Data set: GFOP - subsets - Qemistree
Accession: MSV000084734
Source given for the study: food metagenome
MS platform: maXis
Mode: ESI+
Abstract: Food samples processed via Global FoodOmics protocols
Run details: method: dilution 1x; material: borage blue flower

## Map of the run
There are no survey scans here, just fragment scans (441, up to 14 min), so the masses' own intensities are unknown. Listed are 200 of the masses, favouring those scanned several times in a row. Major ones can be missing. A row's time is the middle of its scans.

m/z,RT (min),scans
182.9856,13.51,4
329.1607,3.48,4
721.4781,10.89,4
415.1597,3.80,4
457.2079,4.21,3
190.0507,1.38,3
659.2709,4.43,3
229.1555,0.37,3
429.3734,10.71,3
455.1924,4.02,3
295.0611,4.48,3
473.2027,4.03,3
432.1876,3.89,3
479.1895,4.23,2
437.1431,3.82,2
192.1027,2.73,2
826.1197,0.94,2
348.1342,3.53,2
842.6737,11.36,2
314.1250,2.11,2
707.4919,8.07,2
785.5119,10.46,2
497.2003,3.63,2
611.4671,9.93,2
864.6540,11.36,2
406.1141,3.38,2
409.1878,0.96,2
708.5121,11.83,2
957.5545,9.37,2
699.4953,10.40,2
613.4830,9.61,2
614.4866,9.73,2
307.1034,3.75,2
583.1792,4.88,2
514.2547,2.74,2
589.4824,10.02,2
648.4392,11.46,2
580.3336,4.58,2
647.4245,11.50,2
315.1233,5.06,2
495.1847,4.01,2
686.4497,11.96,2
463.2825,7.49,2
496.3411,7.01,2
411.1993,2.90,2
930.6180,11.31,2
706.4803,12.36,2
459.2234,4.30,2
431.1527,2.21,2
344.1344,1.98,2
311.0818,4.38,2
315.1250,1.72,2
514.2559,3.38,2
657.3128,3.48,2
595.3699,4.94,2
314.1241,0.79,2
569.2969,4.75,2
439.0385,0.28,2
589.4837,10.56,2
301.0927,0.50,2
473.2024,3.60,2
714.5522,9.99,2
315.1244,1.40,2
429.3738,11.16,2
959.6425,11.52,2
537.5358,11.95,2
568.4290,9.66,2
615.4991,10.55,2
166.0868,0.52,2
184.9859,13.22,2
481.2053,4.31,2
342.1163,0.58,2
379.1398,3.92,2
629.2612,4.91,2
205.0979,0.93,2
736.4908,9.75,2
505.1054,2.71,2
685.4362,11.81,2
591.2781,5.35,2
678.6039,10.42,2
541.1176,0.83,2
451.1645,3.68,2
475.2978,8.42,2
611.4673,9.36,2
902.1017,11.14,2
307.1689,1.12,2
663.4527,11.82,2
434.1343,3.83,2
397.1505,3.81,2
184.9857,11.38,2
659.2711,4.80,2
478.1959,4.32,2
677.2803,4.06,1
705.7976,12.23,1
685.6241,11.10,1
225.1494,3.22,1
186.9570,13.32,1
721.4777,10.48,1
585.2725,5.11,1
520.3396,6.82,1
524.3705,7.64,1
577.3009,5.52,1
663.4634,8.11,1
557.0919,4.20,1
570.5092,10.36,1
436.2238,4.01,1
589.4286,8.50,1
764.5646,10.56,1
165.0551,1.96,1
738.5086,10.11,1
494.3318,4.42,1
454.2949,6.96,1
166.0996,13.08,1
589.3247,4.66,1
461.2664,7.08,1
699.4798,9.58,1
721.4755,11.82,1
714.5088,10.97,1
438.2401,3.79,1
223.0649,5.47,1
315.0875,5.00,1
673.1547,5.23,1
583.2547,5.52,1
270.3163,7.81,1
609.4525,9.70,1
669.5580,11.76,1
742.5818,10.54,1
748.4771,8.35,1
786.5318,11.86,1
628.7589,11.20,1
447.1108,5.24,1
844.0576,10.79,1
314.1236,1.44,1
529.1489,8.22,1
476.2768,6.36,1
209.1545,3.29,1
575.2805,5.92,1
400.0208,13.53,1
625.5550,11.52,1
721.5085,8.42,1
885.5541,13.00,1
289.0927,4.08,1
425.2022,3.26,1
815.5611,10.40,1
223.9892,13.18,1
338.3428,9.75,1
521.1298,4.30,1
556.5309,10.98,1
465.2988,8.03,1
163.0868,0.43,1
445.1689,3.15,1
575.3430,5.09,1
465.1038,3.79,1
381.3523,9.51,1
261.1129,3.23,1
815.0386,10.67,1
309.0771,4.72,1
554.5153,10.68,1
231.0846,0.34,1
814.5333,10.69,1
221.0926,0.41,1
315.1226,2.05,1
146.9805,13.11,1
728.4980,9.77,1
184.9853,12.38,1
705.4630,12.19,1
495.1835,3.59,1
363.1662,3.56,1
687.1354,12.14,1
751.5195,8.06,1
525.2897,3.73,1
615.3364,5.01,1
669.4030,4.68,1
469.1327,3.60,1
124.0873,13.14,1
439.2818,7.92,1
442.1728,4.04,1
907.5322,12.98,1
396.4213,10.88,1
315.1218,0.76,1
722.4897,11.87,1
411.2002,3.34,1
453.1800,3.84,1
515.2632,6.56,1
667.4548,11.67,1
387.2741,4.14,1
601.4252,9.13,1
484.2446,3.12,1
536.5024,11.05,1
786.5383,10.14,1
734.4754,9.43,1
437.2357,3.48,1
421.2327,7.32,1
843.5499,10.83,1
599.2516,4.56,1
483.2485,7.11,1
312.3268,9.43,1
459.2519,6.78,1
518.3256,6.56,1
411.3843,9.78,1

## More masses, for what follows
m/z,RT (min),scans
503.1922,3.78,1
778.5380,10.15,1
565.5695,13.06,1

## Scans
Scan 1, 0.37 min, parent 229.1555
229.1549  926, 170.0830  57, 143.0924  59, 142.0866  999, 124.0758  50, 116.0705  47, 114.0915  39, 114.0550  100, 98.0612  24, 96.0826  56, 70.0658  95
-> [M]+ of C11H21N2O3; best candidate, uncertain: Tmap, CC(C(=O)N1CCCC1C(=O)[O-])[N+](C)(C)C.
Chance of each structure: Tmap, CC(C(=O)N1CCCC1C(=O)[O-])[N+](C)(C)C as [M]+ (69%); C[N+](C)(C)CCC(=O)N1CCCC1C(=O)O as [M]+ (in silico) (3%); other (28%)
Annotated peaks: 70.0658: C4H8N+; 114.0550: C5H8NO2+; 116.0705: C5H10NO2+; 124.0758: C7H10NO+; 142.0866: C7H12NO2+; 229.1549: C11H21N2O3+ (precursor)

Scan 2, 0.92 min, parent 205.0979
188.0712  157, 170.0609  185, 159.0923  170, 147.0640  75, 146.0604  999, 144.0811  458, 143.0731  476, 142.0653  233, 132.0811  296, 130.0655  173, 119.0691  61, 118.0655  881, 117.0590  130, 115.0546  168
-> Putatively Tryptophan (C11H12N2O2, [M+H]+): NC(Cc1c[nH]c2ccccc12)C(=O)O.
Annotated peaks: 115.0546: C9H7+; 118.0655: C8H8N+ (piece *c1c[nH]c2ccccc12); 130.0655: C9H8N+ indolylmethyl (quinolinium); 132.0811: C9H10N+ (piece *Cc1c[nH]c2ccccc12); 142.0653: C10H8N+; 143.0731: C10H9N+•; 144.0811: C10H10N+; 146.0604: C9H8NO+; 159.0923: C10H11N2+ tryptophan immonium; 170.0609: C11H8NO+; 188.0712: C11H10NO2+

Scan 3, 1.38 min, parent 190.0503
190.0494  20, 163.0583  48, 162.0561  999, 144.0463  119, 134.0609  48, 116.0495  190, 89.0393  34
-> Putatively Kynurenic acid (C10H7NO3, [M+H]+): O=C(O)c1cc(=O)c2ccccc2[nH]1 Ambiguous: 1-oxo-1,2-dihydroisoquinoline-3-carboxylic acid (O=C(O)c1cc2ccccc2c(=O)[nH]1) fits too.
Annotated peaks: 89.0393: C7H5+; 116.0495: C8H6N+; 134.0609: C8H8NO+; 162.0561: C9H8NO2+; 190.0494: C10H8NO3+ (precursor)

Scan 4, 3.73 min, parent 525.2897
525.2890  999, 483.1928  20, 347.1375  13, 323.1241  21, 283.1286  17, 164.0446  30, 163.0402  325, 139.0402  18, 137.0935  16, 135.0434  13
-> [M+Na]+ of C22H46O12; best candidate, uncertain: undecaethylene glycol, OCCOCCOCCOCCOCCOCCOCCOCCOCCOCCOCCO. Another ion of the same compound would help confirm this.
Annotated peaks: 137.0935: C7H14NaO+; 139.0402: C7H7O3+; 163.0402: C9H7O3+; 525.2890: C22H46NaO12+ (precursor)

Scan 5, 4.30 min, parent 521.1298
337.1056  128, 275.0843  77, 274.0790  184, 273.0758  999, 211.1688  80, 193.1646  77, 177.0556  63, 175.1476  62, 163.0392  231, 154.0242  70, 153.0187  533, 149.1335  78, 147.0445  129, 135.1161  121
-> [M+H]+ of C24H24O13; a weak lead is O=C(O)CC(=O)OCC1OC(Oc2cc(O)c3c(c2)OC(c2ccc(O)cc2)CC3=O)C(O)C(O)C1O or something close to it. Class: Flavonoids.
Annotated peaks: 147.0445: C9H7O2+; 149.1335: C11H17+; 153.0187: C7H5O4+; 163.0392: C9H7O3+; 177.0556: C10H9O3+; 273.0758: C15H13O5+

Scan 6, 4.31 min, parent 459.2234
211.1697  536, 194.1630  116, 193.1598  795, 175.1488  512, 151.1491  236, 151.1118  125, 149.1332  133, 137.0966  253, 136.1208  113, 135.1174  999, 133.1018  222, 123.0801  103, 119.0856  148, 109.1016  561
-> [M+H]+ of C22H34O10; a weak lead is CC1=CC(=O)CC(C)(C)C1CCC(C)OC1OC(COC(=O)CC(=O)O)C(O)C(O)C1O or something close to it. Class: Fatty Acyls.
Annotated peaks: 109.1016: C8H13+; 119.0856: C9H11+; 123.0801: C8H11O+; 133.1018: C10H13+; 135.1174: C10H15+; 137.0966: C9H13O+; 149.1332: C11H17+; 151.1118: C10H15O+; 151.1491: C11H19+; 175.1488: C13H19+; 193.1598: C13H21O+; 211.1697: C13H23O2+

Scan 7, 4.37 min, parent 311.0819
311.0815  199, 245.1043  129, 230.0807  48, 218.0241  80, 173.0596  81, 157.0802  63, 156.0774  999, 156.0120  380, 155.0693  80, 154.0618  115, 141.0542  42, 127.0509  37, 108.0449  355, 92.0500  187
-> [M+H]+ of C12H14N4O4S, probably Sulfadimethoxine, COc1cc(NS(=O)(=O)c2ccc(N)cc2)nc(OC)n1. Class: Benzene and substituted derivatives.
Chance of each structure for C12H14N4O4S [M+H]+: Sulfadimethoxine, COc1cc(NS(=O)(=O)c2ccc(N)cc2)nc(OC)n1 (79%); sulphamoprine, COc1cc(OC)nc(NS(=O)(=O)c2ccc(N)cc2)n1 (9%); Sulfadoxine, COc1ncnc(NS(=O)(=O)c2ccc(N)cc2)c1OC (5%); other (7%)
Annotated peaks: 92.0500: C6H6N+ (piece *c1ccc(N)cc1); 108.0449: C6H6NO+; 154.0618: C6H8N3O2+ (piece *Nc1cc(OC)nc(OC)n1); 156.0120: C6H6NO2S+ (piece *S(=O)(=O)c1ccc(N)cc1); 156.0774: C6H10N3O2+ (piece *Nc1cc(OC)nc(OC)n1); 218.0241: C6H8N3O4S+ (piece *S(=O)(=O)Nc1cc(OC)nc(OC)n1); 245.1043: C12H13N4O2+; 311.0815: C12H15N4O4S+ (precursor)

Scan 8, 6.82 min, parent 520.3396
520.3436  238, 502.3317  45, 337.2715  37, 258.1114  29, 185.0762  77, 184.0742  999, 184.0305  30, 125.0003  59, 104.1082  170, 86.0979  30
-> LPC 18:2, C26H50NO7P, [M+H]+; lysophosphatidylcholine by its class-specific fragments.
Annotated peaks: 104.1082: C5H14NO+; 125.0003: C2H6O4P+; 184.0742: C5H15NO4P+; 502.3317: C26H49NO6P+; 520.3436: C26H51NO7P+ (precursor)

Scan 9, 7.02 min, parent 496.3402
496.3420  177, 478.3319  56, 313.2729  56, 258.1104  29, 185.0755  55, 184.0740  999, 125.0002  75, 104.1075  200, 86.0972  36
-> Lipid: LPC 16:0 (C24H50NO7P, [M+H]+). The spectrum gives chain length, not branching or attachment site.
Annotated peaks: 104.1075: C5H14NO+; 125.0002: C2H6O4P+; 184.0740: C5H15NO4P+; 478.3319: C24H49NO6P+; 496.3420: C24H51NO7P+ (precursor)

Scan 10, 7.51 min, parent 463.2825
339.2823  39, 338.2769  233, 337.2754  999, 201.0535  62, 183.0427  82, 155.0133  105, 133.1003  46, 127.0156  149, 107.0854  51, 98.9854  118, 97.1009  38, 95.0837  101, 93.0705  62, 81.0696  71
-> [M+H]+ of C23H43O7P; a weak lead is CCCCCC=CCC=CCCCCCCCC(=O)OCC(O)COP(=O)(O)OCC or something close to it. Class: Glycerophospholipids.
Chance of each structure for C23H43O7P [M+H]+: CCCCCC=CCC=CCCCCCCCC(=O)OCC(O)COP(=O)(O)OCC (41%); CCCCCC=CCC=CCCCCCCCC(=O)OC(CO)COP(=O)(O)OCC (in silico) (5%); other (54%)
Annotated peaks: 81.0696: C6H9+; 93.0705: C7H9+; 98.9854: H4O4P+; 107.0854: C8H11+; 127.0156: C2H8O4P+; 183.0427: C5H12O5P+; 201.0535: C5H14O6P+; 337.2754: C21H37O3+

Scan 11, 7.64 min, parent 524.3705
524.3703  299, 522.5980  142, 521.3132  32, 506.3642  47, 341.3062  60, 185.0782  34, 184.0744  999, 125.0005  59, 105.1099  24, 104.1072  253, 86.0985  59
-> Level 3: LPC 18:0 | C26H54NO7P | [M+H]+.
Annotated peaks: 104.1072: C5H14NO+; 125.0005: C2H6O4P+; 184.0744: C5H15NO4P+; 341.3062: C21H41O3+; 506.3642: C26H53NO6P+; 524.3703: C26H55NO7P+ (precursor)

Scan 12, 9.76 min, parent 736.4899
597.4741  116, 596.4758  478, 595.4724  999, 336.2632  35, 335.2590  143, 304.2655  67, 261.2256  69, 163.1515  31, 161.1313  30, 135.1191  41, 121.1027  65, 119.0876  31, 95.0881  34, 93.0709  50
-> phosphatidylethanolamine; PE 36:6; C41H70NO8P; [M+H]+.
Annotated peaks: 93.0709: C7H9+; 304.2655: C20H34NO+; 335.2590: C21H35O3+

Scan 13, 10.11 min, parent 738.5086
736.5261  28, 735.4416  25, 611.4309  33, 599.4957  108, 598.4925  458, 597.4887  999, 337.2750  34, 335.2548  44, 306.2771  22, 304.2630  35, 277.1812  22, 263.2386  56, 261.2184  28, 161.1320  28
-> Lipid: PE 36:5 (C41H72NO8P, [M+H]+).
Annotated peaks: 263.2386: C18H31O+

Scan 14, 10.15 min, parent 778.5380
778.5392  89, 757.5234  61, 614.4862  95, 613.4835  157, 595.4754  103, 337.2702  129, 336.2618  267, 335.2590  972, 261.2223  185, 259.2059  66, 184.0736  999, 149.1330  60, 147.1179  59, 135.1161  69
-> Level 3: PC 36:6 | C44H76NO8P | [M+H]+.
Annotated peaks: 147.1179: C11H15+; 149.1330: C11H17+; 184.0736: C5H15NO4P+; 259.2059: C18H27O+; 261.2223: C18H29O+; 335.2590: C21H35O3+; 595.4754: C39H63O4+; 778.5392: C44H77NO8P+ (precursor)

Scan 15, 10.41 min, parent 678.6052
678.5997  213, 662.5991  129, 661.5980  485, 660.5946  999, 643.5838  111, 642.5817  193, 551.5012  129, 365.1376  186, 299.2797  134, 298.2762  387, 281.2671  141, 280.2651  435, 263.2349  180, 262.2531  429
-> A weak lead: Cer 42:3;O4, C42H79NO5, [M+H]+.
Annotated peaks: 262.2531: C18H32N+; 280.2651: C18H34NO+; 298.2762: C18H36NO2+; 642.5817: C42H76NO3+; 660.5946: C42H78NO4+; 678.5997: C42H80NO5+ (precursor)

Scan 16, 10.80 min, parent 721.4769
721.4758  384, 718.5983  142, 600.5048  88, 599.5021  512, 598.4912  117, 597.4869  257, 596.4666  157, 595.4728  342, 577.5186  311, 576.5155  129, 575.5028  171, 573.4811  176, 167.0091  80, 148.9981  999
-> CCC=CCC=CCC=CCCCCCCCC(=O)OC(COC(=O)CCCCCCCCCCCCCCC)COP(=O)(O)OCC or a close isomer (C39H71O8P, [M+Na]+).
Chance of each structure for C39H71O8P [M+Na]+: CCC=CCC=CCC=CCCCCCCCC(=O)OC(COC(=O)CCCCCCCCCCCCCCC)COP(=O)(O)OCC (28%); CCCC=CCC=CCCCCCCCC(=O)OC(COC(=O)CCCCCCCC=CCCCCCCCC)COP(=O)(O)OCC (4%); CCC=CCC=CCC=CCCCCCCCCCC(=O)OC(COC(=O)CCCCCCCCCCCCC)COP(=O)(O)OCC (3%); other (65%)
Annotated peaks: 148.9981: C2H7NaO4P+; 167.0091: C2H9NaO5P+; 575.5028: C35H68NaO4+; 576.5155: C37H68O4+•; 597.4869: C37H66NaO4+; 599.5021: C37H68NaO4+; 721.4758: C39H71NaO8P+ (precursor)

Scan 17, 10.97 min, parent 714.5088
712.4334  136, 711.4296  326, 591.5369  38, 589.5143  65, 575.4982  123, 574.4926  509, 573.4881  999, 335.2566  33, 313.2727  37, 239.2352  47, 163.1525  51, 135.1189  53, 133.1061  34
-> Fragments are those of a phosphatidylethanolamine. Mass fits PE 34:3, C39H72NO8P, as [M+H]+.
Annotated peaks: 573.4881: C37H65O4+

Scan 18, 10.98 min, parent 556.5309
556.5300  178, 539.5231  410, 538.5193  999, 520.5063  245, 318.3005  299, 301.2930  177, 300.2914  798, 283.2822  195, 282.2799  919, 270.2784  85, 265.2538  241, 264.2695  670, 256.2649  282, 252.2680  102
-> Probably Cer 34:0;O3, C34H69NO4, as [M+H]+.
Annotated peaks: 256.2649: C16H34NO+; 264.2695: C18H34N+; 265.2538: C18H33O+; 282.2799: C18H36NO+; 300.2914: C18H38NO2+; 318.3005: C18H40NO3+; 538.5193: C34H68NO3+; 556.5300: C34H70NO4+ (precursor)

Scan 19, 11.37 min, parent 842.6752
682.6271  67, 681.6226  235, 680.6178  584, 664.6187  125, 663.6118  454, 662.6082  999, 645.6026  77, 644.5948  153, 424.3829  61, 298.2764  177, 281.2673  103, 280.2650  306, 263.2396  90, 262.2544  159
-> A weak lead: HexCer 42:2;O4, C48H91NO10, [M+H]+.
Annotated peaks: 262.2544: C18H32N+; 280.2650: C18H34NO+; 298.2764: C18H36NO2+; 662.6082: C42H80NO4+; 664.6187: C46H80O2+•

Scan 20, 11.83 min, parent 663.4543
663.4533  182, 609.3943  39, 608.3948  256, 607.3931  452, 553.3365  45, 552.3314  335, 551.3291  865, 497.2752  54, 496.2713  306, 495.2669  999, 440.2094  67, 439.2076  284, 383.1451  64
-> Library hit: Tris(2,4-di-tert-butylphenyl)phosphate; C42H63O4P; [M+H]+; CC(C)(C)c1ccc(OP(=O)(Oc2ccc(C(C)(C)C)cc2C(C)(C)C)Oc2ccc(C(C)(C)C)cc2C(C)(C)C)c(C(C)(C)C)c1.
Annotated peaks: 495.2669: C30H40O4P+; 551.3291: C34H48O4P+; 607.3931: C38H56O4P+; 663.4533: C42H64O4P+ (precursor)

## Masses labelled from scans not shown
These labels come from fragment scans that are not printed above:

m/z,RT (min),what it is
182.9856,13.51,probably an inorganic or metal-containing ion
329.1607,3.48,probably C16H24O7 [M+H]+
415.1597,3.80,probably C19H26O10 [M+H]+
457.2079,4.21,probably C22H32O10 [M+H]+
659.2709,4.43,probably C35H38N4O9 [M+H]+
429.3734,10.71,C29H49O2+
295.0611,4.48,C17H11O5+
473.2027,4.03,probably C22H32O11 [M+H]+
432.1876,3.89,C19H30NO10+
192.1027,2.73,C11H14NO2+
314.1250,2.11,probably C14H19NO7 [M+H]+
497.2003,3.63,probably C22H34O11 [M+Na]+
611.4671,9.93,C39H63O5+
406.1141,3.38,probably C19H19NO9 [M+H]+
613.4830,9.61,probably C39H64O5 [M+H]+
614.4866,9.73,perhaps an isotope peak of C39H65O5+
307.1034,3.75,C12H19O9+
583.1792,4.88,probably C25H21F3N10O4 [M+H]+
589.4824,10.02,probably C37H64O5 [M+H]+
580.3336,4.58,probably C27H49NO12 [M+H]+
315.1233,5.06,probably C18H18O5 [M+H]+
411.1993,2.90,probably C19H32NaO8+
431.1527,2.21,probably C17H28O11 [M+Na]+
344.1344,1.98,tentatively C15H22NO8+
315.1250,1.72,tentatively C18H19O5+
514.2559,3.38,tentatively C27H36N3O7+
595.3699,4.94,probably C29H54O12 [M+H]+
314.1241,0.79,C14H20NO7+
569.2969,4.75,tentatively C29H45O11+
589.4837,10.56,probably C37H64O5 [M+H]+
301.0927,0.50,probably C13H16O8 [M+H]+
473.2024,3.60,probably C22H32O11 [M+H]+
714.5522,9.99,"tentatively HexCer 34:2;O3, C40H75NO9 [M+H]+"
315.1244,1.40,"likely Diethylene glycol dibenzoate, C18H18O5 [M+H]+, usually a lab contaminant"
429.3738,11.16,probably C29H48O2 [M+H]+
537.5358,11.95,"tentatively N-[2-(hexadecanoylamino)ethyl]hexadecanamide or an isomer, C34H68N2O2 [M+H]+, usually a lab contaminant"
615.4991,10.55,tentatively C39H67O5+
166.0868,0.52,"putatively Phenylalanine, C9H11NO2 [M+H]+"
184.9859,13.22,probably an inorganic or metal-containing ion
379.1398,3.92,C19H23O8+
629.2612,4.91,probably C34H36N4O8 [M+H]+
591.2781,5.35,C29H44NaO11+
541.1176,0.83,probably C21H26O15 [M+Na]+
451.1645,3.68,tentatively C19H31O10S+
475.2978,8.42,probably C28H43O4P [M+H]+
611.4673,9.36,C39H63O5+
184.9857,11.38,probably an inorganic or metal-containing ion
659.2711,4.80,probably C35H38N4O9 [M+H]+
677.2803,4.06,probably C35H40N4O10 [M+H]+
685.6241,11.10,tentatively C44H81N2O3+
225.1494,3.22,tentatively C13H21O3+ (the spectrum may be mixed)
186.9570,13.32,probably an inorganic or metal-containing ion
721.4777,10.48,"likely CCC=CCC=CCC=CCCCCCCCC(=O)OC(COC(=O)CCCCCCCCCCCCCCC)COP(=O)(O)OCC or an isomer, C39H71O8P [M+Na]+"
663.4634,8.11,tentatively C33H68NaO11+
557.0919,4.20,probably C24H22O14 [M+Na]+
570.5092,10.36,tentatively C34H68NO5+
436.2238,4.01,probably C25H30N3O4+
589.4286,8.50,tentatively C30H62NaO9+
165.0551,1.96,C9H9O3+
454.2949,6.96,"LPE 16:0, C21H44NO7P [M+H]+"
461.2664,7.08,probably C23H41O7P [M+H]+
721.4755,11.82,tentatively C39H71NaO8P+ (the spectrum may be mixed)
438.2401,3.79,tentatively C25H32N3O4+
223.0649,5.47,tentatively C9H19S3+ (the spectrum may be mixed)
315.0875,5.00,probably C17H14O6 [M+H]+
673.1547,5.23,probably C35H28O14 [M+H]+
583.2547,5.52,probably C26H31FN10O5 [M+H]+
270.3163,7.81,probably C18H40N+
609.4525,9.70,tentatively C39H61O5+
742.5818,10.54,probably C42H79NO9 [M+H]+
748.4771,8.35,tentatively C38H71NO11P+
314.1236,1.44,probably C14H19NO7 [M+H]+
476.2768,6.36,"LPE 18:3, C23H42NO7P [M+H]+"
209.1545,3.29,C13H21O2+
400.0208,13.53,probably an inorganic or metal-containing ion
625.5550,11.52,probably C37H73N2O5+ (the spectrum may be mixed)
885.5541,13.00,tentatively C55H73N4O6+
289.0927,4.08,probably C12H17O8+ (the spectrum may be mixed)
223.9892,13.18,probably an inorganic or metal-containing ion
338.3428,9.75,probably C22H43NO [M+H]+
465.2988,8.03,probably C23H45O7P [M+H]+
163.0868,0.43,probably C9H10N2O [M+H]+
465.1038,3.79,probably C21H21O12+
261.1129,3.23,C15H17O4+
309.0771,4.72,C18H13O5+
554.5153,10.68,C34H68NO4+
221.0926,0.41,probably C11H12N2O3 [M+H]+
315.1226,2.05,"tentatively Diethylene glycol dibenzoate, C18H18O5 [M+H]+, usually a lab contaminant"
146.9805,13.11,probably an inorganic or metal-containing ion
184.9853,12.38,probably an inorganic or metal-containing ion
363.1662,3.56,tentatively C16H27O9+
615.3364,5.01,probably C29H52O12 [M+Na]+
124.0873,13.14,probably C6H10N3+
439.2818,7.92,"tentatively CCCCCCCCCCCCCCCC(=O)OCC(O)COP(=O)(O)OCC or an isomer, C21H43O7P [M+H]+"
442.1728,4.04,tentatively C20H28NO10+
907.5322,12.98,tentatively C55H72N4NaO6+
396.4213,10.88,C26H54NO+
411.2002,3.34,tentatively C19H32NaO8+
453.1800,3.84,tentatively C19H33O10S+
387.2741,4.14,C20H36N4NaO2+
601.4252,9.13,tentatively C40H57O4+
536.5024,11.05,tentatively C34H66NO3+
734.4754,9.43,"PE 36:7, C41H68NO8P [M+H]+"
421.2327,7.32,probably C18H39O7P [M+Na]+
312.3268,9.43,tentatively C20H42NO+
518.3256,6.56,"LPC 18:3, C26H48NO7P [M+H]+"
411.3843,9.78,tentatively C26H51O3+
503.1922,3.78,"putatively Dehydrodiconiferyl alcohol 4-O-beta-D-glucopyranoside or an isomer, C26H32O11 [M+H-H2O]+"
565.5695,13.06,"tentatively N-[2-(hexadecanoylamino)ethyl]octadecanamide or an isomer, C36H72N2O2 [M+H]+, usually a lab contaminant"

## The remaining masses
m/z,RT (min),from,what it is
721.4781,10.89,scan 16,"CCC=CCC=CCC=CCCCCCCCC(=O)OC(COC(=O)CCCCCCCCCCCCCCC)COP(=O)(O)OCC or an isomer, C39H71O8P [M+Na]+"
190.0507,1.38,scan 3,"putatively Kynurenic acid or an isomer, C10H7NO3 [M+H]+"
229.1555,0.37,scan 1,"tentatively Tmap, C11H21N2O3 [M]+"
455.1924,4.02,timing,probably [M+H-H2O]+ of the molecule that gives 473.2027 (C22H32O11)
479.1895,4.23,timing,probably [M+Na]+ of the molecule that gives 457.2079 (C22H32O10)
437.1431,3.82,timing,probably [M+Na]+ of the molecule that gives 415.1597 (C19H26O10)
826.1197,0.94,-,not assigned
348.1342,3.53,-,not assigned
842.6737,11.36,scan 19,"tentatively HexCer 42:2;O4, C48H91NO10 [M+H]+"
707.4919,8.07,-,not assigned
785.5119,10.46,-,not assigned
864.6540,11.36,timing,probably [M+Na]+ of the molecule that gives 842.6737 (tentatively HexCer 42:2;O4)
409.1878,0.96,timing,probably [2M+H]+ of the molecule that gives 205.0979 (putatively Tryptophan)
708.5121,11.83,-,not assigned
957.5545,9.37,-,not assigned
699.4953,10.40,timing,probably [M+H]+ of the molecule that gives 721.4777 (C39H71O8P)
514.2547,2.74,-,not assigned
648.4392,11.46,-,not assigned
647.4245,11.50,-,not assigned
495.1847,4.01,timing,probably [M+Na]+ of the molecule that gives 473.2027 (C22H32O11)
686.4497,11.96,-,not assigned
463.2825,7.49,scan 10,"tentatively CCCCCC=CCC=CCCCCCCCC(=O)OCC(O)COP(=O)(O)OCC or an isomer, C23H43O7P [M+H]+"
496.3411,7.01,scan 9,"LPC 16:0, C24H50NO7P [M+H]+"
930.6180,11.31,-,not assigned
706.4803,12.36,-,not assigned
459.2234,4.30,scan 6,"tentatively CC1=CC(=O)CC(C)(C)C1CCC(C)OC1OC(COC(=O)CC(=O)O)C(O)C(O)C1O or an isomer, C22H34O10 [M+H]+"
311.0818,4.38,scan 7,"likely Sulfadimethoxine, C12H14N4O4S [M+H]+, often an added standard"
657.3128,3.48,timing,probably [2M+H]+ of the molecule that gives 329.1607 (C16H24O7)
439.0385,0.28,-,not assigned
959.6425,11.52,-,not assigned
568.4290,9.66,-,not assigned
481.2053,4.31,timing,probably [M+Na]+ of the molecule that gives 459.2234 (C22H34O10)
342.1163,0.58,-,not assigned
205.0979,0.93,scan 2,"putatively Tryptophan, C11H12N2O2 [M+H]+"
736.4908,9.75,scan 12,"PE 36:6, C41H70NO8P [M+H]+"
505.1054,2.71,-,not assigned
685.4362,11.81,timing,"probably [M+Na]+ of the molecule that gives 663.4527 (putatively Tris(2,4-di-tert-butylphenyl)phosphate), usually a lab contaminant"
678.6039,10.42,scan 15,"tentatively Cer 42:3;O4, C42H79NO5 [M+H]+"
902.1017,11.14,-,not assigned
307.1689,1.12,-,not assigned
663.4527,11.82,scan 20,"putatively Tris(2,4-di-tert-butylphenyl)phosphate, C42H63O4P [M+H]+, usually a lab contaminant"
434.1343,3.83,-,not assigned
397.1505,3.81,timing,probably [M+H-H2O]+ of the molecule that gives 415.1597 (C19H26O10)
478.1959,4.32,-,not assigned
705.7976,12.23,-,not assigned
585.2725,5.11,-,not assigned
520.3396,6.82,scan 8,"LPC 18:2, C26H50NO7P [M+H]+"
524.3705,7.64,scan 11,"LPC 18:0, C26H54NO7P [M+H]+"
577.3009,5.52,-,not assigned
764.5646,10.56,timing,probably [M+Na]+ of the molecule that gives 742.5818 (C42H79NO9)
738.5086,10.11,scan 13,"PE 36:5, C41H72NO8P [M+H]+"
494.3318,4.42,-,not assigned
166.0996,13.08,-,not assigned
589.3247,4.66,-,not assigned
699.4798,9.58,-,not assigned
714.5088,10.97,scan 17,"PE 34:3, C39H72NO8P [M+H]+"
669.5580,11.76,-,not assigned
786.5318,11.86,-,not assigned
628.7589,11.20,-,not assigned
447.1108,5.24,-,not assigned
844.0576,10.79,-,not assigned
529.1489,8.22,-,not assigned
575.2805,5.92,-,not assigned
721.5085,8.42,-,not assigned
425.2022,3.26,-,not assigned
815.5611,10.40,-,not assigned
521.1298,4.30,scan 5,"tentatively O=C(O)CC(=O)OCC1OC(Oc2cc(O)c3c(c2)OC(c2ccc(O)cc2)CC3=O)C(O)C(O)C1O or an isomer, C24H24O13 [M+H]+"
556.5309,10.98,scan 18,"likely Cer 34:0;O3, C34H69NO4 [M+H]+"
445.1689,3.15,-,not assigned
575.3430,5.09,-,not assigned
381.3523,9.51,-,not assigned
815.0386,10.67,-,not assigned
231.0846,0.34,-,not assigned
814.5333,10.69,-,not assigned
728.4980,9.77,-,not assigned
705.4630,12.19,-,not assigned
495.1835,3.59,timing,probably [M+Na]+ of the molecule that gives 473.2024 (C22H32O11)
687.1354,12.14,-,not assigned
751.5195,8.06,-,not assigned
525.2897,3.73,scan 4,"tentatively undecaethylene glycol, C22H46O12 [M+Na]+, usually a lab contaminant"
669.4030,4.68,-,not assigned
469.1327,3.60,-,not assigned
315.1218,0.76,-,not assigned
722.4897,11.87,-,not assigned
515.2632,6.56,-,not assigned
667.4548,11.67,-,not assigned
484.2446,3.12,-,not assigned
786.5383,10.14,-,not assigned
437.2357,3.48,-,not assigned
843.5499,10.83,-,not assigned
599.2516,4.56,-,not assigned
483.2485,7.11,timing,probably [M+Na]+ of the molecule that gives 461.2664 (C23H41O7P)
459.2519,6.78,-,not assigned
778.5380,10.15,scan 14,"PC 36:6, C44H76NO8P [M+H]+"

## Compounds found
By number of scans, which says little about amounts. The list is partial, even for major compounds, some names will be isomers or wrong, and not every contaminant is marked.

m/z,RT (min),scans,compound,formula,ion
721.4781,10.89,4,CCC=CCC=CCC=CCCCCCCCC(=O)OC(COC(=O)CCCCCCCCCCCCCCC)COP(=O)(O)OCC or an isomer,C39H71O8P,[M+Na]+
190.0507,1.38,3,putatively Kynurenic acid or an isomer,C10H7NO3,[M+H]+
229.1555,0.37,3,tentatively Tmap,C11H21N2O3,[M]+
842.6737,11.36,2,tentatively HexCer 42:2;O4,C48H91NO10,[M+H]+
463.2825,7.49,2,tentatively CCCCCC=CCC=CCCCCCCCC(=O)OCC(O)COP(=O)(O)OCC or an isomer,C23H43O7P,[M+H]+
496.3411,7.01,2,LPC 16:0,C24H50NO7P,[M+H]+
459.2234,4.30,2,tentatively CC1=CC(=O)CC(C)(C)C1CCC(C)OC1OC(COC(=O)CC(=O)O)C(O)C(O)C1O or an isomer,C22H34O10,[M+H]+
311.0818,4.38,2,"likely Sulfadimethoxine, often an added standard",C12H14N4O4S,[M+H]+
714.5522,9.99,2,tentatively HexCer 34:2;O3,C40H75NO9,[M+H]+
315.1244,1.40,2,"likely Diethylene glycol dibenzoate, usually a lab contaminant",C18H18O5,[M+H]+
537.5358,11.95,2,"tentatively N-[2-(hexadecanoylamino)ethyl]hexadecanamide or an isomer, usually a lab contaminant",C34H68N2O2,[M+H]+
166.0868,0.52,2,putatively Phenylalanine,C9H11NO2,[M+H]+
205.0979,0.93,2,putatively Tryptophan,C11H12N2O2,[M+H]+
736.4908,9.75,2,PE 36:6,C41H70NO8P,[M+H]+
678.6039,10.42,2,tentatively Cer 42:3;O4,C42H79NO5,[M+H]+
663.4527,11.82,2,"putatively Tris(2,4-di-tert-butylphenyl)phosphate, usually a lab contaminant",C42H63O4P,[M+H]+
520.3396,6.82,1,LPC 18:2,C26H50NO7P,[M+H]+
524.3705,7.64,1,LPC 18:0,C26H54NO7P,[M+H]+
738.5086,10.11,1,PE 36:5,C41H72NO8P,[M+H]+
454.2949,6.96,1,LPE 16:0,C21H44NO7P,[M+H]+
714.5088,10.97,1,PE 34:3,C39H72NO8P,[M+H]+
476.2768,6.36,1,LPE 18:3,C23H42NO7P,[M+H]+
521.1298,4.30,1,tentatively O=C(O)CC(=O)OCC1OC(Oc2cc(O)c3c(c2)OC(c2ccc(O)cc2)CC3=O)C(O)C(O)C1O or an isomer,C24H24O13,[M+H]+
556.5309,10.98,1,likely Cer 34:0;O3,C34H69NO4,[M+H]+
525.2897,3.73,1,"tentatively undecaethylene glycol, usually a lab contaminant",C22H46O12,[M+Na]+
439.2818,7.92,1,tentatively CCCCCCCCCCCCCCCC(=O)OCC(O)COP(=O)(O)OCC or an isomer,C21H43O7P,[M+H]+
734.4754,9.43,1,PE 36:7,C41H68NO8P,[M+H]+
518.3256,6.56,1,LPC 18:3,C26H48NO7P,[M+H]+
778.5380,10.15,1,PC 36:6,C44H76NO8P,[M+H]+
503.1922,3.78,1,putatively Dehydrodiconiferyl alcohol 4-O-beta-D-glucopyranoside or an isomer,C26H32O11,[M+H-H2O]+
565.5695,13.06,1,"tentatively N-[2-(hexadecanoylamino)ethyl]octadecanamide or an isomer, usually a lab contaminant",C36H72N2O2,[M+H]+